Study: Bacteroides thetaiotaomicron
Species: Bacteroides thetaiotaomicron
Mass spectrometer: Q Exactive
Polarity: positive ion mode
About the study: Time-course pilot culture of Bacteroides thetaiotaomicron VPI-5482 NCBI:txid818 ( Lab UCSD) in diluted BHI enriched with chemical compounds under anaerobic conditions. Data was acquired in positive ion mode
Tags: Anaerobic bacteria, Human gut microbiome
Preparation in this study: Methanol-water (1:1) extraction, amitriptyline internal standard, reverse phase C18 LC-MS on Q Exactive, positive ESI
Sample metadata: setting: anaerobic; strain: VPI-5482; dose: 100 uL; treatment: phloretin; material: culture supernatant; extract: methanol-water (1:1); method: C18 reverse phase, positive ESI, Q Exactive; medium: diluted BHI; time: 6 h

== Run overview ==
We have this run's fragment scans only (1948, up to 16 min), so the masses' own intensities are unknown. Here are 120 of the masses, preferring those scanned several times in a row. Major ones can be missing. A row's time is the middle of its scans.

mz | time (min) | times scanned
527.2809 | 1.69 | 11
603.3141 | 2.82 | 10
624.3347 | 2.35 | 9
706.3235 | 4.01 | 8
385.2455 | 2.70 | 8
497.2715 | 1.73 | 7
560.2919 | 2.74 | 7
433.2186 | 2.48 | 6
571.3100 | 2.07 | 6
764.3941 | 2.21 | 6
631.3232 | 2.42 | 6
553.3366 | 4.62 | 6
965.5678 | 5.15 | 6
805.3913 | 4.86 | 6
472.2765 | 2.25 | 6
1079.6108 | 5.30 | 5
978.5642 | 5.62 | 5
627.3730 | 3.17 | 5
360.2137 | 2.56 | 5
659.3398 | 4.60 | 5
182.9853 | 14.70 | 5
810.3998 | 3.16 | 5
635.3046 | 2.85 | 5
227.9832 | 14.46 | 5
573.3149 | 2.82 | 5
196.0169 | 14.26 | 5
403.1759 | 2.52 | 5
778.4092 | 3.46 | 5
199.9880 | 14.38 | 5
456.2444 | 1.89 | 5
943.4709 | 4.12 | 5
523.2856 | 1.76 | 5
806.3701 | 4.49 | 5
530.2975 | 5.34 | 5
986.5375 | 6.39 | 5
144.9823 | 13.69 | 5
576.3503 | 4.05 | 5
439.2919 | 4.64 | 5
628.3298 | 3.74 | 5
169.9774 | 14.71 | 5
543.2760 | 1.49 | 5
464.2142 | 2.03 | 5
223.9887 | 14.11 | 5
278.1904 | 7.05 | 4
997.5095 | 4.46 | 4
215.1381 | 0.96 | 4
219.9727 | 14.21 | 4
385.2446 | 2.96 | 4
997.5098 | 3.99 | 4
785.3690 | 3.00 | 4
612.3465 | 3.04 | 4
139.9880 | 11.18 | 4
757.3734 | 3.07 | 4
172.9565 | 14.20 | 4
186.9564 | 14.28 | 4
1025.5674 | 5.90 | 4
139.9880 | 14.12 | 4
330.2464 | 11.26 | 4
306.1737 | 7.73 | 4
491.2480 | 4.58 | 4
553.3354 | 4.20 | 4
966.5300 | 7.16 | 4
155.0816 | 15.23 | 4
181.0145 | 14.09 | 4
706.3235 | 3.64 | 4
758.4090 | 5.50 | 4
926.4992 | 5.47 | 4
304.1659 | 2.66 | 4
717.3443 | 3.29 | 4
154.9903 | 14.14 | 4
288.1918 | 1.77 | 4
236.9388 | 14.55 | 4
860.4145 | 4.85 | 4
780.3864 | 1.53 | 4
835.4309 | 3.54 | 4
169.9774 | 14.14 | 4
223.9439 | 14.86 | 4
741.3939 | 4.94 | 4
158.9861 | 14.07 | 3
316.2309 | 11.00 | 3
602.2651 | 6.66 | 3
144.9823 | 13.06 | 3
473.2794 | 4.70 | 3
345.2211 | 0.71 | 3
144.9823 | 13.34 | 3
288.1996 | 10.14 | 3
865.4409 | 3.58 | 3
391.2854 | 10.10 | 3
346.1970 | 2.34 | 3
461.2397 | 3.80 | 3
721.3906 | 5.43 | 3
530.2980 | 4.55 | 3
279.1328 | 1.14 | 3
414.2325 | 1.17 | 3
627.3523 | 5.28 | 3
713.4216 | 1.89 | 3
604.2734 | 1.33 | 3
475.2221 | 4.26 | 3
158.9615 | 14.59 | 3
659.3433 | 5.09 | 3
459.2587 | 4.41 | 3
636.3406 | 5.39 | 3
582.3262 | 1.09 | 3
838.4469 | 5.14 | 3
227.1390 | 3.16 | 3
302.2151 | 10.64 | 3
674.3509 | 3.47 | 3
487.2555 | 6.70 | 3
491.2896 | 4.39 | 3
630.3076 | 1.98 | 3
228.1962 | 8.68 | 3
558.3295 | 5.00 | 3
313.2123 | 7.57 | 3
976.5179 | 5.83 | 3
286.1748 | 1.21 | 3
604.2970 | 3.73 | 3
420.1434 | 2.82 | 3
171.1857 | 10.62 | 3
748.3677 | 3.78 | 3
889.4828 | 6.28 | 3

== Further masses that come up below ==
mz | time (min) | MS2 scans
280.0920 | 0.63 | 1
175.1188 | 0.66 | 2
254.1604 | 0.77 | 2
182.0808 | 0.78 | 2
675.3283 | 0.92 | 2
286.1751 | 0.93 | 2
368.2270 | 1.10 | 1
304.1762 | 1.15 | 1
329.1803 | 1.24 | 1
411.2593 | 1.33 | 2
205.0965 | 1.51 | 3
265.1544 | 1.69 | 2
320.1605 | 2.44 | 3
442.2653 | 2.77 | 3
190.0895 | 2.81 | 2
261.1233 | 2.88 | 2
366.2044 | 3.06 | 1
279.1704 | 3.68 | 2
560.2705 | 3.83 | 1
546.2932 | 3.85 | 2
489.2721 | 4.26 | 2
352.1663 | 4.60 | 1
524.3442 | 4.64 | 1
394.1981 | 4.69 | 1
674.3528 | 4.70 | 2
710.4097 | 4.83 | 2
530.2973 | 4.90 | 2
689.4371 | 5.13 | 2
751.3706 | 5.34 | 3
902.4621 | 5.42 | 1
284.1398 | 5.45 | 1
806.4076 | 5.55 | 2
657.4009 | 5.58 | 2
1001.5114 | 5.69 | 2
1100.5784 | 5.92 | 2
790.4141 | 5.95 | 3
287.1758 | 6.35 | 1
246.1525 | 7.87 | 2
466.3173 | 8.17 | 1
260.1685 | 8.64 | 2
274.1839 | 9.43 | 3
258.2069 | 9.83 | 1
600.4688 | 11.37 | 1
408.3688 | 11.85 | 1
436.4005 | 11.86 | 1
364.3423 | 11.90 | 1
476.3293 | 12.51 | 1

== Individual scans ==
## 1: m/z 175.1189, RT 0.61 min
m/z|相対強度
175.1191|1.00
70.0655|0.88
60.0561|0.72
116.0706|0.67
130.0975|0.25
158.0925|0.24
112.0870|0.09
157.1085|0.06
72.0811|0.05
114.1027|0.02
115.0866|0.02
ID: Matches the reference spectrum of Arginine. Formula C6H14N4O2, ion [M+H]+, structure N=C(N)NCCCC(N)C(=O)O.
Peaks: 175.1191 C6H15N4O2+ (precursor) | 158.0925 C6H12N3O2+ | 157.1085 C6H13N4O+ | 130.0975 C5H12N3O+ | 116.0706 C5H10NO2+ from *CCCC(N)C(=O)O | 115.0866 C5H11N2O+ | 114.1027 C5H12N3+ | 112.0870 C5H10N3+ | 72.0811 C4H10N+ | 70.0655 C4H8N+

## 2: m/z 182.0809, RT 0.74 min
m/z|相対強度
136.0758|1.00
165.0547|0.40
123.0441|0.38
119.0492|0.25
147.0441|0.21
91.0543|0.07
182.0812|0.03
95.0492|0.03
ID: Neutral formula C9H11NO3 ([M+H]+); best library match Tyrosine, SMILES Oc1ccc(CC(N)C(=O)O)cc1.
Peaks: 182.0812 C9H12NO3+ (precursor) | 165.0547 C9H9O3+ | 147.0441 C9H7O2+ | 136.0758 C8H10NO+ | 123.0441 C7H7O2+ | 119.0492 C8H7O+ | 95.0492 C6H7O+ | 91.0543 C7H7+

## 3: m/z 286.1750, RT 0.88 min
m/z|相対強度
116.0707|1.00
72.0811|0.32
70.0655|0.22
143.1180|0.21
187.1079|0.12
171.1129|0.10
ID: [M+H]+ of C13H23N3O4; a weak lead is Ala-Val-Pro, CC(N)C(=O)NC(C(=O)N1CCCC1C(=O)O)C(C)C or something close to it. Estimated probability 0.52.
Peaks: 187.1079 C8H15N2O3+ | 171.1129 C8H15N2O2+ | 143.1180 C7H15N2O+ | 116.0707 C5H10NO2+ | 72.0811 C4H10N+ | 70.0655 C4H8N+

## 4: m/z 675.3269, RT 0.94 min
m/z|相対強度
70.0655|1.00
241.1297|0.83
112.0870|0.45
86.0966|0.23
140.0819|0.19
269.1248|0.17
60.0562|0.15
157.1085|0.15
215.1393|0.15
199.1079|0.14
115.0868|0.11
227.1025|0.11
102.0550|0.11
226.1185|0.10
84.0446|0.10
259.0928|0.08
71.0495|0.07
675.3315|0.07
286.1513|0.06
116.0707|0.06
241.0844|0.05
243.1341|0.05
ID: [M+H]+ of C27H46N8O12; a weak lead is CC(C)CC(NC(=O)C(CCC(=O)O)NC(=O)C(N)CCCN=C(N)N)C(=O)NC(CCC(=O)O)C(=O)NC(CCC(=O)O)C(=O)O or something close to it. Estimated probability 0.50. Likely class: Polypeptides.
Peaks: 675.3315 C27H47N8O12+ (precursor) | 241.0844 C11H9N6O+ | 227.1025 C10H15N2O4+ | 226.1185 C10H16N3O3+ | 215.1393 C10H19N2O3+ | 199.1079 C9H15N2O3+ | 157.1085 C6H13N4O+ | 140.0819 C6H10N3O+ | 116.0707 C5H10NO2+ | 115.0868 C5H11N2O+ | 112.0870 C5H10N3+ | 102.0550 C4H8NO2+ | 86.0966 C5H12N+ | 84.0446 C4H6NO+ | 71.0495 C4H7O+ | 70.0655 C4H8N+

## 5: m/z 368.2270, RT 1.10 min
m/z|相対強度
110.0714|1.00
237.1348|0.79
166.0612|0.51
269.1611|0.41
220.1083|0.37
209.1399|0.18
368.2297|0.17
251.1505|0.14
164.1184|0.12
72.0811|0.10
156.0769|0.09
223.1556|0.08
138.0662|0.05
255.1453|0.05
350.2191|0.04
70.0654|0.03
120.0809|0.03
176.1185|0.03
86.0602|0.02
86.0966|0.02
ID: [M+H]+ of C17H29N5O4; a weak lead is CC(C)CC(NC(=O)C(Cc1cnc[nH]1)NC(=O)C(N)C(C)C)C(=O)O or something close to it. Estimated probability 0.52. Likely class: Polypeptides.
Peaks: 368.2297 C17H30N5O4+ (precursor) | 350.2191 C17H28N5O3+ | 269.1611 C12H21N4O3+ | 255.1453 C11H19N4O3+ | 251.1505 C12H19N4O2+ | 237.1348 C11H17N4O2+ | 223.1556 C11H19N4O+ | 220.1083 C11H14N3O2+ | 209.1399 C10H17N4O+ | 166.0612 C7H8N3O2+ | 164.1184 C9H14N3+ | 156.0769 C6H10N3O2+ | 138.0662 C6H8N3O+ | 110.0714 C5H8N3+ | 72.0811 C4H10N+
Ranked candidates for C17H29N5O4 [M+H]+: CCC(C)C(NC(=O)C(Cc1cnc[nH]1)NC(=O)C(N)C(C)C)C(=O)O, p=0.12 | CC(C)CC(NC(=O)C(Cc1cnc[nH]1)NC(=O)C(N)C(C)C)C(=O)O, p=0.12 | not listed, p=0.76

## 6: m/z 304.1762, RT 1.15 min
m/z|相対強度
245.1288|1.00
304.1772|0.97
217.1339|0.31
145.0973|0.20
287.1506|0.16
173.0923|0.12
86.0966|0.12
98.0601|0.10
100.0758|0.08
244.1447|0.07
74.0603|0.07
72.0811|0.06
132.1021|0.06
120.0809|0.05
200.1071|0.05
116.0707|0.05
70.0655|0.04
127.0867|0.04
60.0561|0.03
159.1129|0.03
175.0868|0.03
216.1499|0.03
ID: Likely N=C(N)NCCCC1NC(=O)C(Cc2ccccc2)NC1=O or a close isomer (C15H21N5O2, [M+H]+). Estimated probability 0.73.
Peaks: 304.1772 C15H22N5O2+ (precursor) | 287.1506 C15H19N4O2+ | 245.1288 C14H17N2O2+ | 244.1447 C14H18N3O+ | 217.1339 C13H17N2O+ | 200.1071 C13H14NO+ | 145.0973 C6H13N2O2+ | 132.1021 C6H14NO2+ | 120.0809 C8H10N+ | 116.0707 C5H10NO2+ | 100.0758 C5H10NO+ | 98.0601 C5H8NO+ | 86.0966 C5H12N+ | 74.0603 C3H8NO+ | 72.0811 C4H10N+ | 70.0655 C4H8N+

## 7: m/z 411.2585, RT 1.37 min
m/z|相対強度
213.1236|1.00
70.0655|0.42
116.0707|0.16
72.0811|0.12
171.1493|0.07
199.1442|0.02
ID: Likely CC(C)C(N)C(=O)NC(C(=O)N1CCCC1C(=O)N1CCCC1C(=O)O)C(C)C or a close isomer (C20H34N4O5, [M+H]+). Estimated probability 0.76.
Peaks: 213.1236 C10H17N2O3+ | 171.1493 C9H19N2O+ | 116.0707 C5H10NO2+ | 72.0811 C4H10N+ | 70.0655 C4H8N+

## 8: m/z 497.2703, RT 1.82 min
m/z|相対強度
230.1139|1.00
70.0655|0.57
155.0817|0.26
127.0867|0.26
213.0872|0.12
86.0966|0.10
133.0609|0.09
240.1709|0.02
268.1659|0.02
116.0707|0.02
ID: [M+H]+ of C22H36N6O7; a weak lead is CCC(C)C(NC(=O)C1CCCN1C(=O)CN)C(=O)N1CCCC1C(=O)NC(CC(N)=O)C(=O)O or something close to it. Estimated probability 0.52.
Peaks: 230.1139 C9H16N3O4+ | 213.0872 C9H13N2O4+ | 155.0817 C7H11N2O2+ | 133.0609 C4H9N2O3+ | 127.0867 C6H11N2O+ | 86.0966 C5H12N+ | 70.0655 C4H8N+
Ranked candidates for C22H36N6O7 [M+H]+: CCC(C)C(NC(=O)C1CCCN1C(=O)CN)C(=O)N1CCCC1C(=O)NC(CC(N)=O)C(=O)O, p=0.20 | CC(C)CC(NC(=O)C1CCCN1C(=O)CN)C(=O)N1CCCC1C(=O)NC(CC(N)=O)C(=O)O (in silico), p=0.06 | not listed, p=0.74

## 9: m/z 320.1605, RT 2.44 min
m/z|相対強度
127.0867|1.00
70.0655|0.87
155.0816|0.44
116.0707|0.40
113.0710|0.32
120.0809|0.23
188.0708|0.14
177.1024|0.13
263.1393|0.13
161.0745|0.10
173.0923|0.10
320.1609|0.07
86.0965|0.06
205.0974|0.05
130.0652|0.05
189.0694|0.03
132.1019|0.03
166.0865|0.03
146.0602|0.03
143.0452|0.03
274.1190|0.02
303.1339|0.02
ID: [M+H]+ of C16H21N3O4; a weak lead is Gly-Phe-Pro, NCC(=O)NC(Cc1ccccc1)C(=O)N1CCCC1C(=O)O or something close to it. Estimated probability 0.52. Likely class: Carboxylic acids and derivatives.
Peaks: 320.1609 C16H22N3O4+ (precursor) | 263.1393 C14H19N2O3+ | 205.0974 C11H13N2O2+ | 188.0708 C11H10NO2+ | 177.1024 C10H13N2O+ | 173.0923 C7H13N2O3+ | 155.0816 C7H11N2O2+ | 130.0652 C9H8N+ | 127.0867 C6H11N2O+ | 120.0809 C8H10N+ | 116.0707 C5H10NO2+ | 113.0710 C5H9N2O+ | 86.0965 C5H12N+ | 70.0655 C4H8N+
Ranked candidates for C16H21N3O4 [M+H]+: Gly-Phe-Pro, NCC(=O)NC(Cc1ccccc1)C(=O)N1CCCC1C(=O)O, p=0.34 | Gly-Pro-Phe, NCC(=O)N1CCCC1C(=O)NC(Cc1ccccc1)C(=O)O, p=0.15 | not listed, p=0.51

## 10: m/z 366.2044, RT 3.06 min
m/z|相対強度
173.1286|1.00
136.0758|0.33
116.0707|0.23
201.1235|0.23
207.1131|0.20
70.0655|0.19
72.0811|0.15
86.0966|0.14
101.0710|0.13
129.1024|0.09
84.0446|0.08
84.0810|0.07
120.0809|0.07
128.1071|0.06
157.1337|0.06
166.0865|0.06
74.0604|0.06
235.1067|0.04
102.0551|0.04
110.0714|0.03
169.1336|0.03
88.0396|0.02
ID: [M+H]+ of C18H27N3O5; a weak lead is Thr-Val-Phe, CC(C)C(NC(=O)C(N)C(C)O)C(=O)NC(Cc1ccccc1)C(=O)O or something close to it. Estimated probability 0.60.
Peaks: 235.1067 C12H15N2O3+ | 207.1131 C11H15N2O2+ | 201.1235 C9H17N2O3+ | 173.1286 C8H17N2O2+ | 166.0865 C9H12NO2+ | 157.1337 C8H17N2O+ | 136.0758 C8H10NO+ | 129.1024 C6H13N2O+ | 128.1071 C7H14NO+ | 120.0809 C8H10N+ | 116.0707 C5H10NO2+ | 102.0551 C4H8NO2+ | 101.0710 C4H9N2O+ | 86.0966 C5H12N+ | 84.0810 C5H10N+ | 84.0446 C4H6NO+ | 74.0604 C3H8NO+ | 72.0811 C4H10N+ | 70.0655 C4H8N+

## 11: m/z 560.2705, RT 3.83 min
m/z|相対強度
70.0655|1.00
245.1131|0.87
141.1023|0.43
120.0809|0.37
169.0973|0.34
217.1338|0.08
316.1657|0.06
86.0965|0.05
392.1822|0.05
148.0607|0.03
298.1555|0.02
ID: Likely CC(N)C(=O)N1CCCC1C(=O)NC(Cc1ccccc1)C(=O)N1CCCC1C(=O)NC(CCC(=O)O)C(=O)O or a close isomer (C27H37N5O8, [M+H]+). Estimated probability 0.77.
Peaks: 392.1822 C19H26N3O6+ | 316.1657 C17H22N3O3+ | 245.1131 C10H17N2O5+ | 217.1338 C13H17N2O+ | 169.0973 C8H13N2O2+ | 141.1023 C7H13N2O+ | 120.0809 C8H10N+ | 86.0965 C5H12N+ | 70.0655 C4H8N+

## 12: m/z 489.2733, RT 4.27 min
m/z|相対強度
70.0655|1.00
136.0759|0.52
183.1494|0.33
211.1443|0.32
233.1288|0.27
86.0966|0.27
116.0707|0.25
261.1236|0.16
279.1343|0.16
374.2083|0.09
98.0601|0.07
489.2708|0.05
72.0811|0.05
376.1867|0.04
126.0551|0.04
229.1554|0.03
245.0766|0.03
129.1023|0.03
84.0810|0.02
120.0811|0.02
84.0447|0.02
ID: [M+H]+ of C25H36N4O6; a weak lead is CC(C)CC(N)C(=O)N1CCCC1C(=O)NC(Cc1ccc(O)cc1)C(=O)N1CCCC1C(=O)O or something close to it. Estimated probability 0.67.
Peaks: 489.2708 C25H37N4O6+ (precursor) | 376.1867 C19H26N3O5+ | 374.2083 C20H28N3O4+ | 279.1343 C14H19N2O4+ | 261.1236 C14H17N2O3+ | 233.1288 C13H17N2O2+ | 211.1443 C11H19N2O2+ | 183.1494 C10H19N2O+ | 136.0759 C8H10NO+ | 116.0707 C5H10NO2+ | 98.0601 C5H8NO+ | 86.0966 C5H12N+ | 72.0811 C4H10N+ | 70.0655 C4H8N+

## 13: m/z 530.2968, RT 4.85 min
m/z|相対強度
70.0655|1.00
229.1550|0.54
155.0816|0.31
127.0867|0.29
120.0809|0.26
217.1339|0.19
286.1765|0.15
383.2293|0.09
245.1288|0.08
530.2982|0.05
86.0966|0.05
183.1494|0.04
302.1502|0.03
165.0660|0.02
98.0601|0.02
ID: [M+H]+ of C27H39N5O6; a weak lead is CCC(C)C(NC(=O)C1CCCN1C(=O)CNC(=O)C1CCCN1C(=O)C(N)Cc1ccccc1)C(=O)O or something close to it. Estimated probability 0.53. Likely class: Polypeptides.
Peaks: 530.2982 C27H40N5O6+ (precursor) | 383.2293 C18H31N4O5+ | 286.1765 C13H24N3O4+ | 245.1288 C14H17N2O2+ | 229.1550 C11H21N2O3+ | 217.1339 C13H17N2O+ | 183.1494 C10H19N2O+ | 155.0816 C7H11N2O2+ | 127.0867 C6H11N2O+ | 120.0809 C8H10N+ | 86.0966 C5H12N+ | 70.0655 C4H8N+
Ranked candidates for C27H39N5O6 [M+H]+: CCC(C)C(NC(=O)C1CCCN1C(=O)CNC(=O)C1CCCN1C(=O)C(N)Cc1ccccc1)C(=O)O, p=0.40 | CC(C)CC(NC(=O)C1CCCN1C(=O)CNC(=O)C1CCCN1C(=O)C(N)Cc1ccccc1)C(=O)O (in silico), p=0.04 | not listed, p=0.56

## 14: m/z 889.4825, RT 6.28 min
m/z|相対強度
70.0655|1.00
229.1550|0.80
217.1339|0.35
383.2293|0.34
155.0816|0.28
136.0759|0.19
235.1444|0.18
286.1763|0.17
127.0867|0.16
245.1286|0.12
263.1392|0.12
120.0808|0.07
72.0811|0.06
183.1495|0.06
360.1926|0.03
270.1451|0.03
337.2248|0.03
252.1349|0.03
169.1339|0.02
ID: [M+H]+ of C46H64N8O10; a weak lead is CCC(C)C(NC(=O)C1CCCN1C(=O)CNC(=O)C1CCCN1C(=O)C(Cc1ccccc1)NC(=O)C1CCCN1C(=O)C(Cc1ccc(O)cc1)NC(=O)C(N)C(C)C)C(=O)O or something close to it. Estimated probability 0.52.
Peaks: 263.1392 C14H19N2O3+ | 245.1286 C14H17N2O2+ | 235.1444 C13H19N2O2+ | 229.1550 C11H21N2O3+ | 217.1339 C13H17N2O+ | 183.1495 C10H19N2O+ | 155.0816 C7H11N2O2+ | 136.0759 C8H10NO+ | 127.0867 C6H11N2O+ | 120.0808 C8H10N+ | 72.0811 C4H10N+ | 70.0655 C4H8N+
Ranked candidates for C46H64N8O10 [M+H]+: CCC(C)C(NC(=O)C1CCCN1C(=O)CNC(=O)C1CCCN1C(=O)C(Cc1ccccc1)NC(=O)C1CCCN1C(=O)C(Cc1ccc(O)cc1)NC(=O)C(N)C(C)C)C(=O)O, p=0.23 | CCC(C)C(NC(=O)C1CCCN1C(=O)CNC(=O)C1CCCN1C(=O)C(Cc1ccccc1)NC(=O)C1CCCN1C(=O)C(NC(=O)C(N)Cc1ccc(O)cc1)C(C)C)C(=O)O (in silico), p=0.03 | not listed, p=0.74

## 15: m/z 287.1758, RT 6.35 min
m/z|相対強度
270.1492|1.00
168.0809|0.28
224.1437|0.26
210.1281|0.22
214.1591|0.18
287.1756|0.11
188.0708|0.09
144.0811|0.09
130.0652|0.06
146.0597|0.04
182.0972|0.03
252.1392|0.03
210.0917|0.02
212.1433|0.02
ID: Likely CCCCCC1NC(C(=O)O)Cc2c1[nH]c1ccccc21 (C17H22N2O2, [M+H]+). Estimated probability 0.71.
Peaks: 287.1756 C17H23N2O2+ (precursor) | 270.1492 C17H20NO2+ | 224.1437 C16H18N+ | 214.1591 C15H20N+ | 210.1281 C15H16N+ | 188.0708 C11H10NO2+ | 168.0809 C12H10N+ | 144.0811 C10H10N+ | 130.0652 C9H8N+ indolylmethyl (quinolinium)
Ranked candidates for C17H22N2O2 [M+H]+: CCCCCC1NC(C(=O)O)Cc2c1[nH]c1ccccc21, p=0.71 | not listed, p=0.29

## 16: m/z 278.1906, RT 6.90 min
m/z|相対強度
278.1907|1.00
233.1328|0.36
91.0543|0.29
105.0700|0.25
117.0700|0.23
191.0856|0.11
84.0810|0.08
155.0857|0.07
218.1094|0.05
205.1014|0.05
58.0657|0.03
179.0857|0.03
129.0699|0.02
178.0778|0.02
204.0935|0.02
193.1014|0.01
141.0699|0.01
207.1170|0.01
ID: [M+H]+ of Amitriptyline (C20H23N); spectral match. CN(C)CCC=C1c2ccccc2CCc2ccccc21.
Peaks: 278.1907 C20H24N+ (precursor) | 233.1328 C18H17+ | 218.1094 C17H14+• | 207.1170 C16H15+ from *C=C1c2ccccc2CCc2ccccc21 | 205.1014 C16H13+ from *C=C1c2ccccc2CCc2ccccc21 | 193.1014 C15H13+ | 191.0856 C15H11+ | 179.0857 C14H11+ | 155.0857 C12H11+ | 141.0699 C11H9+ | 129.0699 C10H9+ | 117.0700 C9H9+ | 105.0700 C8H9+ | 91.0543 C7H7+ benzyl/tropylium | 84.0810 C5H10N+ | 58.0657 C3H8N+ dimethyliminium

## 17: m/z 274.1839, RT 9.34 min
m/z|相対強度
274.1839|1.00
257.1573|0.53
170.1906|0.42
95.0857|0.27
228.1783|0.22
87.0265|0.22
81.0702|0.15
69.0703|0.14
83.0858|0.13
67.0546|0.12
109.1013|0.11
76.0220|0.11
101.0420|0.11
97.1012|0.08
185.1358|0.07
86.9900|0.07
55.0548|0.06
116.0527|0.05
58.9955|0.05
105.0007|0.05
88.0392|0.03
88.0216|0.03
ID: [M+H]+ of C14H27NO2S; a weak lead is 2-decyl-1,3-thiazolidine-4-carboxylic acid, CCCCCCCCCCC1NC(C(=O)O)CS1 or something close to it. Estimated probability 0.60.
Peaks: 274.1839 C14H28NO2S+ (precursor) | 257.1573 C14H25O2S+ | 228.1783 C13H26NS+ | 185.1358 C11H21S+ | 170.1906 C11H24N+ | 116.0527 C5H10NS+ | 109.1013 C8H13+ | 105.0007 C3H5O2S+ | 101.0420 C5H9S+ | 97.1012 C7H13+ | 95.0857 C7H11+ | 88.0392 C3H6NO2+ | 88.0216 C3H6NS+ | 87.0265 C4H7S+ | 86.9900 C3H3OS+ | 83.0858 C6H11+ | 81.0702 C6H9+ | 76.0220 C2H6NS+ | 69.0703 C5H9+ | 67.0546 C5H7+ | 58.9955 C2H3S+ | 55.0548 C4H7+

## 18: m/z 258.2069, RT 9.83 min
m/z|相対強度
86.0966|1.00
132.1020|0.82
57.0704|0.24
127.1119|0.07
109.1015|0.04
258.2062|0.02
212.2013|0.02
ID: Neutral formula C14H27NO3 ([M+H]+); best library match Leu-C8:0, SMILES CCCCCCCC(=O)NC(CC(C)C)C(=O)O. A positional isomer or stereoisomer could give the same spectrum.
Peaks: 258.2062 C14H28NO3+ (precursor) | 212.2013 C13H26NO+ | 132.1020 C6H14NO2+ | 127.1119 C8H15O+ | 109.1015 C8H13+ | 86.0966 C5H12N+ | 57.0704 C4H9+

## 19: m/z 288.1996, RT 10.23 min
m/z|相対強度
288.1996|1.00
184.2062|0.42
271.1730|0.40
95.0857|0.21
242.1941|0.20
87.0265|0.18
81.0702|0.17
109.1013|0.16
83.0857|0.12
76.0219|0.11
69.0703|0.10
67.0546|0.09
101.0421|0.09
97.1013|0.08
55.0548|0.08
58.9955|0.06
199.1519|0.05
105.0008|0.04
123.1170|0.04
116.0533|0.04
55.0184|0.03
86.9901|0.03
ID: [M+H]+ of C15H29NO2S; a weak lead is 2-undecyl-1,3-thiazolidine-4-carboxylic Acid, CCCCCCCCCCCC1NC(C(=O)O)CS1 or something close to it. Estimated probability 0.58. Likely class: Carboxylic acids and derivatives.
Peaks: 288.1996 C15H30NO2S+ (precursor) | 271.1730 C15H27O2S+ | 242.1941 C14H28NS+ | 199.1519 C12H23S+ | 184.2062 C12H26N+ | 123.1170 C9H15+ | 116.0533 C5H10NS+ | 109.1013 C8H13+ | 105.0008 C3H5O2S+ | 101.0421 C5H9S+ | 97.1013 C7H13+ | 95.0857 C7H11+ | 87.0265 C4H7S+ | 86.9901 C3H3OS+ | 83.0857 C6H11+ | 81.0702 C6H9+ | 76.0219 C2H6NS+ | 69.0703 C5H9+ | 67.0546 C5H7+ | 58.9955 C2H3S+ | 55.0548 C4H7+ | 55.0184 C3H3O+

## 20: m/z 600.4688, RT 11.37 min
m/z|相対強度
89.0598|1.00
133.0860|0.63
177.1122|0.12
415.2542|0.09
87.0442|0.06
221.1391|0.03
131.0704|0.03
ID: Likely Polidocanol, CCCCCCCCCCCCOCCOCCOCCOCCOCCOCCOCCOCCOCCO or a close isomer (C30H62O10, [M+NH4]+). Estimated probability 0.86.
Peaks: 415.2542 C18H39O10+ | 177.1122 C8H17O4+ | 133.0860 C6H13O3+ | 89.0598 C4H9O2+ | 87.0442 C4H7O2+

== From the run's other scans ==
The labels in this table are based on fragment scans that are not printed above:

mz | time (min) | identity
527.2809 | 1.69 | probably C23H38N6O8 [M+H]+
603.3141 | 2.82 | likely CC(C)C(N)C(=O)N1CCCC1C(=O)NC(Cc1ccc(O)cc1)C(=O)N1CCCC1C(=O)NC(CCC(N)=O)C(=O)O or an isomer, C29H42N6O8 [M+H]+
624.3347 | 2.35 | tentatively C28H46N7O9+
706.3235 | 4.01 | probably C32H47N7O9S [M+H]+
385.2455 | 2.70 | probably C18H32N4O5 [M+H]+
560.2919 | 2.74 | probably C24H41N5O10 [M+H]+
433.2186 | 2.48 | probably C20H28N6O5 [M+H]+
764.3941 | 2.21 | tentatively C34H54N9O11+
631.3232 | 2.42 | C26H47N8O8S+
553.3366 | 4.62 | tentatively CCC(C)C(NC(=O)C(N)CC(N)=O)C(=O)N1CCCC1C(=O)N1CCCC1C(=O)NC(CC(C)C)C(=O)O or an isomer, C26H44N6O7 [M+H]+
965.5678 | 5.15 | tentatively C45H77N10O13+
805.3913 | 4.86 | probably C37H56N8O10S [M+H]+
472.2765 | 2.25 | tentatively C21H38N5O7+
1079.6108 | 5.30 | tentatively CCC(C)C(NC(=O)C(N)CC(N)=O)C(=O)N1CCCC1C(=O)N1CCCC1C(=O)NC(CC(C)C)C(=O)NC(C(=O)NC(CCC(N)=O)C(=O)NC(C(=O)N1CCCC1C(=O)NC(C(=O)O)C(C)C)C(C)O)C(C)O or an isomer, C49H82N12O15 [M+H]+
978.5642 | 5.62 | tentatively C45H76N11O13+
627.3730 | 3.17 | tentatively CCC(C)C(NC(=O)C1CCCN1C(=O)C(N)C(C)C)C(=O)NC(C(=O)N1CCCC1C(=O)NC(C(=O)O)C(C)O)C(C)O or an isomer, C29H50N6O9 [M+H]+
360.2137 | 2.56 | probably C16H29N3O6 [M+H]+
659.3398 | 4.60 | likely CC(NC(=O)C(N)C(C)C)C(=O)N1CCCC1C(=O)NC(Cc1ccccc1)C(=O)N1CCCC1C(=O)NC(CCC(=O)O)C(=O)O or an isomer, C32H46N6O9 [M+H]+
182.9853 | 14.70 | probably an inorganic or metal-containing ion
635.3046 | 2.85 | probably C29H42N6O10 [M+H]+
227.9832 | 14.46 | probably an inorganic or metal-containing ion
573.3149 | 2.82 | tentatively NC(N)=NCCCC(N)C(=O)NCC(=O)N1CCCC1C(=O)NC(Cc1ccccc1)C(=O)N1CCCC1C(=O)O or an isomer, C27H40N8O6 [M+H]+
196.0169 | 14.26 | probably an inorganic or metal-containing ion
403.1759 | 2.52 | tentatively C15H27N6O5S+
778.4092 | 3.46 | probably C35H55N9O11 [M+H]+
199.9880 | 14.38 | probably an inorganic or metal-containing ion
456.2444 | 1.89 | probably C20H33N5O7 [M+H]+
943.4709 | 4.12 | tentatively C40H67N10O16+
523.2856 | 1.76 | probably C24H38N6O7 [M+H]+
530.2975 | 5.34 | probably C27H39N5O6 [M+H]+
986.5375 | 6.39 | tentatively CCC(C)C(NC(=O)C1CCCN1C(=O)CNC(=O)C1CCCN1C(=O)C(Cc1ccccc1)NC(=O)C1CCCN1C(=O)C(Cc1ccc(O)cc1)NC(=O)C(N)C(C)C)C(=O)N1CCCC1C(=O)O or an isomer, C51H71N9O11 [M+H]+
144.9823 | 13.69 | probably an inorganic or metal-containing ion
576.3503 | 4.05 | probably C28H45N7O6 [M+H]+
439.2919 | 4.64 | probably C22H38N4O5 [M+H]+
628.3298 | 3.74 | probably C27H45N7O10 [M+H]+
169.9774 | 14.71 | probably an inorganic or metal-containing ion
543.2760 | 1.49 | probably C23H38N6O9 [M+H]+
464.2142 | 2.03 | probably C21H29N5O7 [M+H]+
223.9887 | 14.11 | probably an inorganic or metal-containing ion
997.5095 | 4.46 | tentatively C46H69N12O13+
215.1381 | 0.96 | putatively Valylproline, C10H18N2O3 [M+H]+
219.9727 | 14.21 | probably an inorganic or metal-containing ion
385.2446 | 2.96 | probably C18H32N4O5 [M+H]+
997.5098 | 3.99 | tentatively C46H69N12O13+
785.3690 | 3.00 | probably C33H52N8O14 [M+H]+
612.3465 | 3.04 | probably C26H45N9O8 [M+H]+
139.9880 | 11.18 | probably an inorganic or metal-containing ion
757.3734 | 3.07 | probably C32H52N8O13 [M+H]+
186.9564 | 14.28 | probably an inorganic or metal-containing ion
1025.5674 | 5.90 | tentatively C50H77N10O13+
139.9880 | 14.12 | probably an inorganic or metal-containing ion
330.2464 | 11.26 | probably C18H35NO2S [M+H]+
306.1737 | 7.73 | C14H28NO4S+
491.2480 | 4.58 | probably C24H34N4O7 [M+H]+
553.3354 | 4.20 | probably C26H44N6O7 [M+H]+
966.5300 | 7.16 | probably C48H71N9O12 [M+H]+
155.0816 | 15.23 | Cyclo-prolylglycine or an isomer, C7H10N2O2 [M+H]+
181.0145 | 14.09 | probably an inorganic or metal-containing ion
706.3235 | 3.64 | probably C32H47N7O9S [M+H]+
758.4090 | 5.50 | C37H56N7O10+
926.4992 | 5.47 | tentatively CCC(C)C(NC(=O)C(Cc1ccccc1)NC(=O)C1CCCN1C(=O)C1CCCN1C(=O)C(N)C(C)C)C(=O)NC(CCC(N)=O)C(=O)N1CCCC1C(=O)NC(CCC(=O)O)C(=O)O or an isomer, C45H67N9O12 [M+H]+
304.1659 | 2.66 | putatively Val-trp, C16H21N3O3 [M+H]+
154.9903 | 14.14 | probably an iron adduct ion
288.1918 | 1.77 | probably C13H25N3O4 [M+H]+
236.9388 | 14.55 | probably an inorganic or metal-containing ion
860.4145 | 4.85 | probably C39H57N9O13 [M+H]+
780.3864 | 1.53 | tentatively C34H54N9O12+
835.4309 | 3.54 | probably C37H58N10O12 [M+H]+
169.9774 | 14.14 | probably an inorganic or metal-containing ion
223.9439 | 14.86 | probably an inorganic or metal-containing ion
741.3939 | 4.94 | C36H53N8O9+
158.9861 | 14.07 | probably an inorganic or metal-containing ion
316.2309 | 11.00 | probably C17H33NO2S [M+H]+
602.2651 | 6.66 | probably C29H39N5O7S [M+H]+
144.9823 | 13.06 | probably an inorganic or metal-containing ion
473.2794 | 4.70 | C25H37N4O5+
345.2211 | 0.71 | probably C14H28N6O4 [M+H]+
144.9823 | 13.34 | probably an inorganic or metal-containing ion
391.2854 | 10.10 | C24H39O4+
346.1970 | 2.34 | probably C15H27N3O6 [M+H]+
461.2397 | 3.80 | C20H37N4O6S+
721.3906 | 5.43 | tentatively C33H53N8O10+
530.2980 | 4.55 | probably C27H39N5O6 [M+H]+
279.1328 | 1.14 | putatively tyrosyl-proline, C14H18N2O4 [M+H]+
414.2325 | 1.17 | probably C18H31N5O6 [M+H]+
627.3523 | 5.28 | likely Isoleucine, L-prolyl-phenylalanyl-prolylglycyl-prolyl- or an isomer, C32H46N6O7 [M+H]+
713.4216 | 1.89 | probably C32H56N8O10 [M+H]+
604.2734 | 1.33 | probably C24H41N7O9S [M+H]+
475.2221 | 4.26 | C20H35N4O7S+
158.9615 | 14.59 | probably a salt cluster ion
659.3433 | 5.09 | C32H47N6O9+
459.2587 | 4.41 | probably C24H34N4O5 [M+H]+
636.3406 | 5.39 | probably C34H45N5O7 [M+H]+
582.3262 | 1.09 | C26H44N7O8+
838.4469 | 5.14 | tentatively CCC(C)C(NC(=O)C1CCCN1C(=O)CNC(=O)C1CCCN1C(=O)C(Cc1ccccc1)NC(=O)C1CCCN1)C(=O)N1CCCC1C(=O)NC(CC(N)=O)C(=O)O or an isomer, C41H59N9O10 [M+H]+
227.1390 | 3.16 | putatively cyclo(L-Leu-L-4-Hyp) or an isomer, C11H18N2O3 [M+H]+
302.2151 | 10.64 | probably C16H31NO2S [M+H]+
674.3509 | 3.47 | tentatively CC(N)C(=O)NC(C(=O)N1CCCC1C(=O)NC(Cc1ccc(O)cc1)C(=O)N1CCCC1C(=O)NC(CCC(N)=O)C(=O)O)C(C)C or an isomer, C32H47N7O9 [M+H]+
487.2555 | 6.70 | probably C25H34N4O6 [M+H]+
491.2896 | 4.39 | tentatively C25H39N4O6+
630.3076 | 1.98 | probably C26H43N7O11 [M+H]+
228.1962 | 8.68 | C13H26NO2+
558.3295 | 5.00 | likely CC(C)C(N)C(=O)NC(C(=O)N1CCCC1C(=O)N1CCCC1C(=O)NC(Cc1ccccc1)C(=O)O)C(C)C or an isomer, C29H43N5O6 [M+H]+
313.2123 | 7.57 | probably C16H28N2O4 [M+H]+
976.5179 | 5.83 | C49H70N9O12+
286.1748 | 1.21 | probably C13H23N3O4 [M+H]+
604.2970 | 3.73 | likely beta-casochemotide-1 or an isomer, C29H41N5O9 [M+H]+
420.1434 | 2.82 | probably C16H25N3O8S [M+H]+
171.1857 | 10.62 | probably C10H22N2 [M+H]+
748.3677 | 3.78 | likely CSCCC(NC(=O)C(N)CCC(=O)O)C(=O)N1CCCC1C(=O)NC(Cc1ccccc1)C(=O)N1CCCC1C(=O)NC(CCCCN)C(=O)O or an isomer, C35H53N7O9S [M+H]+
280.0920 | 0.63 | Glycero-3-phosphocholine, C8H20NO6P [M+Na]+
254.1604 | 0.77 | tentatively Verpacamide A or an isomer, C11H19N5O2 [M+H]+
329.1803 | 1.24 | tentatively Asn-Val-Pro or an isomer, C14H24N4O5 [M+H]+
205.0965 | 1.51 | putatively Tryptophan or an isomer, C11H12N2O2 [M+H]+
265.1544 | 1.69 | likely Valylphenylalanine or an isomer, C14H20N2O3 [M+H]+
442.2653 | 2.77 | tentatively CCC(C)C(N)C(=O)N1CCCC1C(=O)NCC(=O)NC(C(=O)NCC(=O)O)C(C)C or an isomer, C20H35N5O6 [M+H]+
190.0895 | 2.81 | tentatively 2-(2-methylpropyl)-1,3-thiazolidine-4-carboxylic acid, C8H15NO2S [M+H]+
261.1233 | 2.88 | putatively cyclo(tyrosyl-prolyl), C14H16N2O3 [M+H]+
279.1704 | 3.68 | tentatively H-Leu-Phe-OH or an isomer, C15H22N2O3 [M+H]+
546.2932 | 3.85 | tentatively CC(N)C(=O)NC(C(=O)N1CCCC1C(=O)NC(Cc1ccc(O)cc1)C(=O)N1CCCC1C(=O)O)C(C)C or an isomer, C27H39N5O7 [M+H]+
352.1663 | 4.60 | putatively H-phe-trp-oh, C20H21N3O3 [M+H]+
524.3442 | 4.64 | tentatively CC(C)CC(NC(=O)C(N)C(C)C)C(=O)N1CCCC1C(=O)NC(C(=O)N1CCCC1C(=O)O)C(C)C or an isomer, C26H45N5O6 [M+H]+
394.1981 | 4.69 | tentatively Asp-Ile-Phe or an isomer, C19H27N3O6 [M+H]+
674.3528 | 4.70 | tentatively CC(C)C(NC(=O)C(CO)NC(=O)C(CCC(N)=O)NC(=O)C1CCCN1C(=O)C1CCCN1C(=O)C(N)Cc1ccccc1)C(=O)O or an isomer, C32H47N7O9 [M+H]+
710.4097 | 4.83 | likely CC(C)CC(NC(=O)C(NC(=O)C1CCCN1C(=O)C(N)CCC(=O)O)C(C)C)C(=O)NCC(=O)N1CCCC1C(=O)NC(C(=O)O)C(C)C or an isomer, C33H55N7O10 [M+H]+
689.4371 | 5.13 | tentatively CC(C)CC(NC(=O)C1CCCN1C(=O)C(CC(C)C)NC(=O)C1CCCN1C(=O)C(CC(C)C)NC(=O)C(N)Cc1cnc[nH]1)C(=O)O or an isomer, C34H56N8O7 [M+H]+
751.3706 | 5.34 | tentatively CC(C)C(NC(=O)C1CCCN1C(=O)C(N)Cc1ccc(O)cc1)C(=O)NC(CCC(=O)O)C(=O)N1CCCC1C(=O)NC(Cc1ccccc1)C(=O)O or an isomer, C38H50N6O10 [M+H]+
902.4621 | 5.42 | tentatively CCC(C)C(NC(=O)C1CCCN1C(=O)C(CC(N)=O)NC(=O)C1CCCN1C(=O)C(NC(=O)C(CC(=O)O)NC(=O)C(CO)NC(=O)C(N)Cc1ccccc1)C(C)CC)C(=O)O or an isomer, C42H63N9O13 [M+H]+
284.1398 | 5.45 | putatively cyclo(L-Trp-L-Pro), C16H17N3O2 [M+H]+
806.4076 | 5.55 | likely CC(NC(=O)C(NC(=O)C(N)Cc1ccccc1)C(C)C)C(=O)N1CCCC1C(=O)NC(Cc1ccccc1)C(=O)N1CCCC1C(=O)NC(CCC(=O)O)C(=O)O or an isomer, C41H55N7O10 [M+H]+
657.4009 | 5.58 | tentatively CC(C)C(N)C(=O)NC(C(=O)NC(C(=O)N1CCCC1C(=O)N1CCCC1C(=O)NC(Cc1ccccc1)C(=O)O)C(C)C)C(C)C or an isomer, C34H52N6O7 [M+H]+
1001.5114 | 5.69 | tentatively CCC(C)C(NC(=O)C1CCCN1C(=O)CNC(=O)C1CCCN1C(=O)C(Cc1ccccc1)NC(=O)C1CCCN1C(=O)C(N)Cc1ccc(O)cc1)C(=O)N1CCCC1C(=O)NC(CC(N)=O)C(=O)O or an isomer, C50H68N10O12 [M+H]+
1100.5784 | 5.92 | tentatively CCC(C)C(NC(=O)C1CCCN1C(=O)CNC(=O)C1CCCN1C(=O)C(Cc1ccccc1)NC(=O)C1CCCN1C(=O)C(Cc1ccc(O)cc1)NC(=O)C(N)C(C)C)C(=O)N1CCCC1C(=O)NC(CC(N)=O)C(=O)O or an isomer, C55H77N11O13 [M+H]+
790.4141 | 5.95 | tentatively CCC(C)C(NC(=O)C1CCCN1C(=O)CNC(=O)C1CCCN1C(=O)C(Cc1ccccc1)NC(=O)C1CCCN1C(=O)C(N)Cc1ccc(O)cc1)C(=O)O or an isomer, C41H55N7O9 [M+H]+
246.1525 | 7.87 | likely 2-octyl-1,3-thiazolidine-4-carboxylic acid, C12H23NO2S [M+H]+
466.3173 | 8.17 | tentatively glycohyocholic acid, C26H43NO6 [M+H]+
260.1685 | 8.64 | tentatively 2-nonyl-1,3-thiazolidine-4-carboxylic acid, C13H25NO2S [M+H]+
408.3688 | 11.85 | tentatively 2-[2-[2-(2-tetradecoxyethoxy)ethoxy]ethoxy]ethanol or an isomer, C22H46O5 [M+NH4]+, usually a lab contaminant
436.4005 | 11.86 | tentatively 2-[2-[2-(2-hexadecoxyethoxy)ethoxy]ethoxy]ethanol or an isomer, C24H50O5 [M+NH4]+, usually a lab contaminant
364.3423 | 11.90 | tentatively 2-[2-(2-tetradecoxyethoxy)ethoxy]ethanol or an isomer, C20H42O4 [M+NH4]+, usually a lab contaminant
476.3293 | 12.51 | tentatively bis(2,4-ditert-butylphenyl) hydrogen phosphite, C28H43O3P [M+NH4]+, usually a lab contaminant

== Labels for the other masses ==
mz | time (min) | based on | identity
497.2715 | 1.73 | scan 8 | tentatively CCC(C)C(NC(=O)C1CCCN1C(=O)CN)C(=O)N1CCCC1C(=O)NC(CC(N)=O)C(=O)O or an isomer, C22H36N6O7 [M+H]+
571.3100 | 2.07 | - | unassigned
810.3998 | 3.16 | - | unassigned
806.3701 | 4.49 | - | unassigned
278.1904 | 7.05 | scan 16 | putatively Amitriptyline, C20H23N [M+H]+
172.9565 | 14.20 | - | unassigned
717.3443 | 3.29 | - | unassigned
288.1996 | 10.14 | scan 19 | tentatively 2-undecyl-1,3-thiazolidine-4-carboxylic Acid or an isomer, C15H29NO2S [M+H]+
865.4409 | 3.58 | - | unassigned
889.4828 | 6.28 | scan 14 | tentatively CCC(C)C(NC(=O)C1CCCN1C(=O)CNC(=O)C1CCCN1C(=O)C(Cc1ccccc1)NC(=O)C1CCCN1C(=O)C(Cc1ccc(O)cc1)NC(=O)C(N)C(C)C)C(=O)O or an isomer, C46H64N8O10 [M+H]+
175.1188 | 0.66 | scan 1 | putatively Arginine, C6H14N4O2 [M+H]+
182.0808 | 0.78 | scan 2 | putatively Tyrosine, C9H11NO3 [M+H]+
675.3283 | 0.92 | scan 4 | tentatively CC(C)CC(NC(=O)C(CCC(=O)O)NC(=O)C(N)CCCN=C(N)N)C(=O)NC(CCC(=O)O)C(=O)NC(CCC(=O)O)C(=O)O or an isomer, C27H46N8O12 [M+H]+
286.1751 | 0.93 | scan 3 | tentatively Ala-Val-Pro or an isomer, C13H23N3O4 [M+H]+
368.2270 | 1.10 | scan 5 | tentatively CC(C)CC(NC(=O)C(Cc1cnc[nH]1)NC(=O)C(N)C(C)C)C(=O)O or an isomer, C17H29N5O4 [M+H]+
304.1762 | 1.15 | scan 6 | likely N=C(N)NCCCC1NC(=O)C(Cc2ccccc2)NC1=O or an isomer, C15H21N5O2 [M+H]+
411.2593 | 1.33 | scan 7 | likely CC(C)C(N)C(=O)NC(C(=O)N1CCCC1C(=O)N1CCCC1C(=O)O)C(C)C or an isomer, C20H34N4O5 [M+H]+
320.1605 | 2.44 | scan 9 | tentatively Gly-Phe-Pro or an isomer, C16H21N3O4 [M+H]+
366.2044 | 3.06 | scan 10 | tentatively Thr-Val-Phe or an isomer, C18H27N3O5 [M+H]+
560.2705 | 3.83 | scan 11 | likely CC(N)C(=O)N1CCCC1C(=O)NC(Cc1ccccc1)C(=O)N1CCCC1C(=O)NC(CCC(=O)O)C(=O)O or an isomer, C27H37N5O8 [M+H]+
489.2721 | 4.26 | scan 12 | tentatively CC(C)CC(N)C(=O)N1CCCC1C(=O)NC(Cc1ccc(O)cc1)C(=O)N1CCCC1C(=O)O or an isomer, C25H36N4O6 [M+H]+
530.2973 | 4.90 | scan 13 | tentatively CCC(C)C(NC(=O)C1CCCN1C(=O)CNC(=O)C1CCCN1C(=O)C(N)Cc1ccccc1)C(=O)O or an isomer, C27H39N5O6 [M+H]+
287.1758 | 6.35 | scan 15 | likely CCCCCC1NC(C(=O)O)Cc2c1[nH]c1ccccc21, C17H22N2O2 [M+H]+
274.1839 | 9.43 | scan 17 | tentatively 2-decyl-1,3-thiazolidine-4-carboxylic acid or an isomer, C14H27NO2S [M+H]+
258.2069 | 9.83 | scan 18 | putatively Leu-C8:0 or an isomer, C14H27NO3 [M+H]+
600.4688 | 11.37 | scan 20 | likely Polidocanol or an isomer, C30H62O10 [M+NH4]+, usually a lab contaminant

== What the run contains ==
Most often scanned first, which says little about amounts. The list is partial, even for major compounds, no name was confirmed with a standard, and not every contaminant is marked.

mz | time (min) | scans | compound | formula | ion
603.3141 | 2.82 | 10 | likely CC(C)C(N)C(=O)N1CCCC1C(=O)NC(Cc1ccc(O)cc1)C(=O)N1CCCC1C(=O)NC(CCC(N)=O)C(=O)O or an isomer | C29H42N6O8 | [M+H]+
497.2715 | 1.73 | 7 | tentatively CCC(C)C(NC(=O)C1CCCN1C(=O)CN)C(=O)N1CCCC1C(=O)NC(CC(N)=O)C(=O)O or an isomer | C22H36N6O7 | [M+H]+
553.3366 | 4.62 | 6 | tentatively CCC(C)C(NC(=O)C(N)CC(N)=O)C(=O)N1CCCC1C(=O)N1CCCC1C(=O)NC(CC(C)C)C(=O)O or an isomer | C26H44N6O7 | [M+H]+
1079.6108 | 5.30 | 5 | tentatively CCC(C)C(NC(=O)C(N)CC(N)=O)C(=O)N1CCCC1C(=O)N1CCCC1C(=O)NC(CC(C)C)C(=O)NC(C(=O)NC(CCC(N)=O)C(=O)NC(C(=O)N1CCCC1C(=O)NC(C(=O)O)C(C)C)C(C)O)C(C)O or an isomer | C49H82N12O15 | [M+H]+
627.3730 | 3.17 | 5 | tentatively CCC(C)C(NC(=O)C1CCCN1C(=O)C(N)C(C)C)C(=O)NC(C(=O)N1CCCC1C(=O)NC(C(=O)O)C(C)O)C(C)O or an isomer | C29H50N6O9 | [M+H]+
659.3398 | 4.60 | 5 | likely CC(NC(=O)C(N)C(C)C)C(=O)N1CCCC1C(=O)NC(Cc1ccccc1)C(=O)N1CCCC1C(=O)NC(CCC(=O)O)C(=O)O or an isomer | C32H46N6O9 | [M+H]+
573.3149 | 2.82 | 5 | tentatively NC(N)=NCCCC(N)C(=O)NCC(=O)N1CCCC1C(=O)NC(Cc1ccccc1)C(=O)N1CCCC1C(=O)O or an isomer | C27H40N8O6 | [M+H]+
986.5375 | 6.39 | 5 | tentatively CCC(C)C(NC(=O)C1CCCN1C(=O)CNC(=O)C1CCCN1C(=O)C(Cc1ccccc1)NC(=O)C1CCCN1C(=O)C(Cc1ccc(O)cc1)NC(=O)C(N)C(C)C)C(=O)N1CCCC1C(=O)O or an isomer | C51H71N9O11 | [M+H]+
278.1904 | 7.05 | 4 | putatively Amitriptyline | C20H23N | [M+H]+
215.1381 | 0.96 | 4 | putatively Valylproline | C10H18N2O3 | [M+H]+
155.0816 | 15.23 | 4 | Cyclo-prolylglycine or an isomer | C7H10N2O2 | [M+H]+
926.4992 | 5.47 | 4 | tentatively CCC(C)C(NC(=O)C(Cc1ccccc1)NC(=O)C1CCCN1C(=O)C1CCCN1C(=O)C(N)C(C)C)C(=O)NC(CCC(N)=O)C(=O)N1CCCC1C(=O)NC(CCC(=O)O)C(=O)O or an isomer | C45H67N9O12 | [M+H]+
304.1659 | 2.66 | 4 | putatively Val-trp | C16H21N3O3 | [M+H]+
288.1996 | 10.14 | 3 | tentatively 2-undecyl-1,3-thiazolidine-4-carboxylic Acid or an isomer | C15H29NO2S | [M+H]+
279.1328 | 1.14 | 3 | putatively tyrosyl-proline | C14H18N2O4 | [M+H]+
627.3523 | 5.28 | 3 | likely Isoleucine, L-prolyl-phenylalanyl-prolylglycyl-prolyl- or an isomer | C32H46N6O7 | [M+H]+
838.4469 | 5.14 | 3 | tentatively CCC(C)C(NC(=O)C1CCCN1C(=O)CNC(=O)C1CCCN1C(=O)C(Cc1ccccc1)NC(=O)C1CCCN1)C(=O)N1CCCC1C(=O)NC(CC(N)=O)C(=O)O or an isomer | C41H59N9O10 | [M+H]+
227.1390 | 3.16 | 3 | putatively cyclo(L-Leu-L-4-Hyp) or an isomer | C11H18N2O3 | [M+H]+
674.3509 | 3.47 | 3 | tentatively CC(N)C(=O)NC(C(=O)N1CCCC1C(=O)NC(Cc1ccc(O)cc1)C(=O)N1CCCC1C(=O)NC(CCC(N)=O)C(=O)O)C(C)C or an isomer | C32H47N7O9 | [M+H]+
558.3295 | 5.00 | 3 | likely CC(C)C(N)C(=O)NC(C(=O)N1CCCC1C(=O)N1CCCC1C(=O)NC(Cc1ccccc1)C(=O)O)C(C)C or an isomer | C29H43N5O6 | [M+H]+
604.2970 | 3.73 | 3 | likely beta-casochemotide-1 or an isomer | C29H41N5O9 | [M+H]+
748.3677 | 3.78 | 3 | likely CSCCC(NC(=O)C(N)CCC(=O)O)C(=O)N1CCCC1C(=O)NC(Cc1ccccc1)C(=O)N1CCCC1C(=O)NC(CCCCN)C(=O)O or an isomer | C35H53N7O9S | [M+H]+
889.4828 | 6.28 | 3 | tentatively CCC(C)C(NC(=O)C1CCCN1C(=O)CNC(=O)C1CCCN1C(=O)C(Cc1ccccc1)NC(=O)C1CCCN1C(=O)C(Cc1ccc(O)cc1)NC(=O)C(N)C(C)C)C(=O)O or an isomer | C46H64N8O10 | [M+H]+
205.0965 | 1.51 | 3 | putatively Tryptophan or an isomer | C11H12N2O2 | [M+H]+
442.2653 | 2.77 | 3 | tentatively CCC(C)C(N)C(=O)N1CCCC1C(=O)NCC(=O)NC(C(=O)NCC(=O)O)C(C)C or an isomer | C20H35N5O6 | [M+H]+
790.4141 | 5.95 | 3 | tentatively CCC(C)C(NC(=O)C1CCCN1C(=O)CNC(=O)C1CCCN1C(=O)C(Cc1ccccc1)NC(=O)C1CCCN1C(=O)C(N)Cc1ccc(O)cc1)C(=O)O or an isomer | C41H55N7O9 | [M+H]+
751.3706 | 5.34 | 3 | tentatively CC(C)C(NC(=O)C1CCCN1C(=O)C(N)Cc1ccc(O)cc1)C(=O)NC(CCC(=O)O)C(=O)N1CCCC1C(=O)NC(Cc1ccccc1)C(=O)O or an isomer | C38H50N6O10 | [M+H]+
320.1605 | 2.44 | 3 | tentatively Gly-Phe-Pro or an isomer | C16H21N3O4 | [M+H]+
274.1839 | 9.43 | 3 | tentatively 2-decyl-1,3-thiazolidine-4-carboxylic acid or an isomer | C14H27NO2S | [M+H]+
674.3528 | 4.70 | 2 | tentatively CC(C)C(NC(=O)C(CO)NC(=O)C(CCC(N)=O)NC(=O)C1CCCN1C(=O)C1CCCN1C(=O)C(N)Cc1ccccc1)C(=O)O or an isomer | C32H47N7O9 | [M+H]+
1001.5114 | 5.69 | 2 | tentatively CCC(C)C(NC(=O)C1CCCN1C(=O)CNC(=O)C1CCCN1C(=O)C(Cc1ccccc1)NC(=O)C1CCCN1C(=O)C(N)Cc1ccc(O)cc1)C(=O)N1CCCC1C(=O)NC(CC(N)=O)C(=O)O or an isomer | C50H68N10O12 | [M+H]+
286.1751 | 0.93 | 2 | tentatively Ala-Val-Pro or an isomer | C13H23N3O4 | [M+H]+
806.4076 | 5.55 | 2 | likely CC(NC(=O)C(NC(=O)C(N)Cc1ccccc1)C(C)C)C(=O)N1CCCC1C(=O)NC(Cc1ccccc1)C(=O)N1CCCC1C(=O)NC(CCC(=O)O)C(=O)O or an isomer | C41H55N7O10 | [M+H]+
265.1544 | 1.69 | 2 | likely Valylphenylalanine or an isomer | C14H20N2O3 | [M+H]+
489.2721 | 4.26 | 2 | tentatively CC(C)CC(N)C(=O)N1CCCC1C(=O)NC(Cc1ccc(O)cc1)C(=O)N1CCCC1C(=O)O or an isomer | C25H36N4O6 | [M+H]+
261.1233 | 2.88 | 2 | putatively cyclo(tyrosyl-prolyl) | C14H16N2O3 | [M+H]+
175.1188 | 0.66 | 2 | putatively Arginine | C6H14N4O2 | [M+H]+
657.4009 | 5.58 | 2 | tentatively CC(C)C(N)C(=O)NC(C(=O)NC(C(=O)N1CCCC1C(=O)N1CCCC1C(=O)NC(Cc1ccccc1)C(=O)O)C(C)C)C(C)C or an isomer | C34H52N6O7 | [M+H]+
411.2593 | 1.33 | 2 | likely CC(C)C(N)C(=O)NC(C(=O)N1CCCC1C(=O)N1CCCC1C(=O)O)C(C)C or an isomer | C20H34N4O5 | [M+H]+
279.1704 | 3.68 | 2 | tentatively H-Leu-Phe-OH or an isomer | C15H22N2O3 | [M+H]+
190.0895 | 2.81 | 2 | tentatively 2-(2-methylpropyl)-1,3-thiazolidine-4-carboxylic acid | C8H15NO2S | [M+H]+
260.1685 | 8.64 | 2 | tentatively 2-nonyl-1,3-thiazolidine-4-carboxylic acid | C13H25NO2S | [M+H]+
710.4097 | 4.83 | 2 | likely CC(C)CC(NC(=O)C(NC(=O)C1CCCN1C(=O)C(N)CCC(=O)O)C(C)C)C(=O)NCC(=O)N1CCCC1C(=O)NC(C(=O)O)C(C)C or an isomer | C33H55N7O10 | [M+H]+
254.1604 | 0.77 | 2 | tentatively Verpacamide A or an isomer | C11H19N5O2 | [M+H]+
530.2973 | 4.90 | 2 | tentatively CCC(C)C(NC(=O)C1CCCN1C(=O)CNC(=O)C1CCCN1C(=O)C(N)Cc1ccccc1)C(=O)O or an isomer | C27H39N5O6 | [M+H]+
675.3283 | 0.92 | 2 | tentatively CC(C)CC(NC(=O)C(CCC(=O)O)NC(=O)C(N)CCCN=C(N)N)C(=O)NC(CCC(=O)O)C(=O)NC(CCC(=O)O)C(=O)O or an isomer | C27H46N8O12 | [M+H]+
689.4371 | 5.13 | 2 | tentatively CC(C)CC(NC(=O)C1CCCN1C(=O)C(CC(C)C)NC(=O)C1CCCN1C(=O)C(CC(C)C)NC(=O)C(N)Cc1cnc[nH]1)C(=O)O or an isomer | C34H56N8O7 | [M+H]+
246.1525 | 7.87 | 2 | likely 2-octyl-1,3-thiazolidine-4-carboxylic acid | C12H23NO2S | [M+H]+
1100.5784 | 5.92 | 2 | tentatively CCC(C)C(NC(=O)C1CCCN1C(=O)CNC(=O)C1CCCN1C(=O)C(Cc1ccccc1)NC(=O)C1CCCN1C(=O)C(Cc1ccc(O)cc1)NC(=O)C(N)C(C)C)C(=O)N1CCCC1C(=O)NC(CC(N)=O)C(=O)O or an isomer | C55H77N11O13 | [M+H]+
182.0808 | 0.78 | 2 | putatively Tyrosine | C9H11NO3 | [M+H]+
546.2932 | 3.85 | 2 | tentatively CC(N)C(=O)NC(C(=O)N1CCCC1C(=O)NC(Cc1ccc(O)cc1)C(=O)N1CCCC1C(=O)O)C(C)C or an isomer | C27H39N5O7 | [M+H]+
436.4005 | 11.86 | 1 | tentatively 2-[2-[2-(2-hexadecoxyethoxy)ethoxy]ethoxy]ethanol or an isomer, usually a lab contaminant | C24H50O5 | [M+NH4]+
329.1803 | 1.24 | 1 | tentatively Asn-Val-Pro or an isomer | C14H24N4O5 | [M+H]+
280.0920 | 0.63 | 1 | Glycero-3-phosphocholine | C8H20NO6P | [M+Na]+
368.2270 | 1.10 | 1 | tentatively CC(C)CC(NC(=O)C(Cc1cnc[nH]1)NC(=O)C(N)C(C)C)C(=O)O or an isomer | C17H29N5O4 | [M+H]+
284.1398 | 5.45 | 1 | putatively cyclo(L-Trp-L-Pro) | C16H17N3O2 | [M+H]+
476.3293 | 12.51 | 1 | tentatively bis(2,4-ditert-butylphenyl) hydrogen phosphite, usually a lab contaminant | C28H43O3P | [M+NH4]+
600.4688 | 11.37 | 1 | likely Polidocanol or an isomer, usually a lab contaminant | C30H62O10 | [M+NH4]+
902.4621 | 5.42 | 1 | tentatively CCC(C)C(NC(=O)C1CCCN1C(=O)C(CC(N)=O)NC(=O)C1CCCN1C(=O)C(NC(=O)C(CC(=O)O)NC(=O)C(CO)NC(=O)C(N)Cc1ccccc1)C(C)CC)C(=O)O or an isomer | C42H63N9O13 | [M+H]+
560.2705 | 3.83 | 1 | likely CC(N)C(=O)N1CCCC1C(=O)NC(Cc1ccccc1)C(=O)N1CCCC1C(=O)NC(CCC(=O)O)C(=O)O or an isomer | C27H37N5O8 | [M+H]+
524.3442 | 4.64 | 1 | tentatively CC(C)CC(NC(=O)C(N)C(C)C)C(=O)N1CCCC1C(=O)NC(C(=O)N1CCCC1C(=O)O)C(C)C or an isomer | C26H45N5O6 | [M+H]+
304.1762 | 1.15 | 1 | likely N=C(N)NCCCC1NC(=O)C(Cc2ccccc2)NC1=O or an isomer | C15H21N5O2 | [M+H]+
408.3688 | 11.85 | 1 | tentatively 2-[2-[2-(2-tetradecoxyethoxy)ethoxy]ethoxy]ethanol or an isomer, usually a lab contaminant | C22H46O5 | [M+NH4]+
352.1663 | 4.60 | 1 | putatively H-phe-trp-oh | C20H21N3O3 | [M+H]+
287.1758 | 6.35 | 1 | likely CCCCCC1NC(C(=O)O)Cc2c1[nH]c1ccccc21 | C17H22N2O2 | [M+H]+
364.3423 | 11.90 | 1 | tentatively 2-[2-(2-tetradecoxyethoxy)ethoxy]ethanol or an isomer, usually a lab contaminant | C20H42O4 | [M+NH4]+
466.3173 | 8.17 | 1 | tentatively glycohyocholic acid | C26H43NO6 | [M+H]+
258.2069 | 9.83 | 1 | putatively Leu-C8:0 or an isomer | C14H27NO3 | [M+H]+
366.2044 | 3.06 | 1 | tentatively Thr-Val-Phe or an isomer | C18H27N3O5 | [M+H]+
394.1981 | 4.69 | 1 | tentatively Asp-Ile-Phe or an isomer | C19H27N3O6 | [M+H]+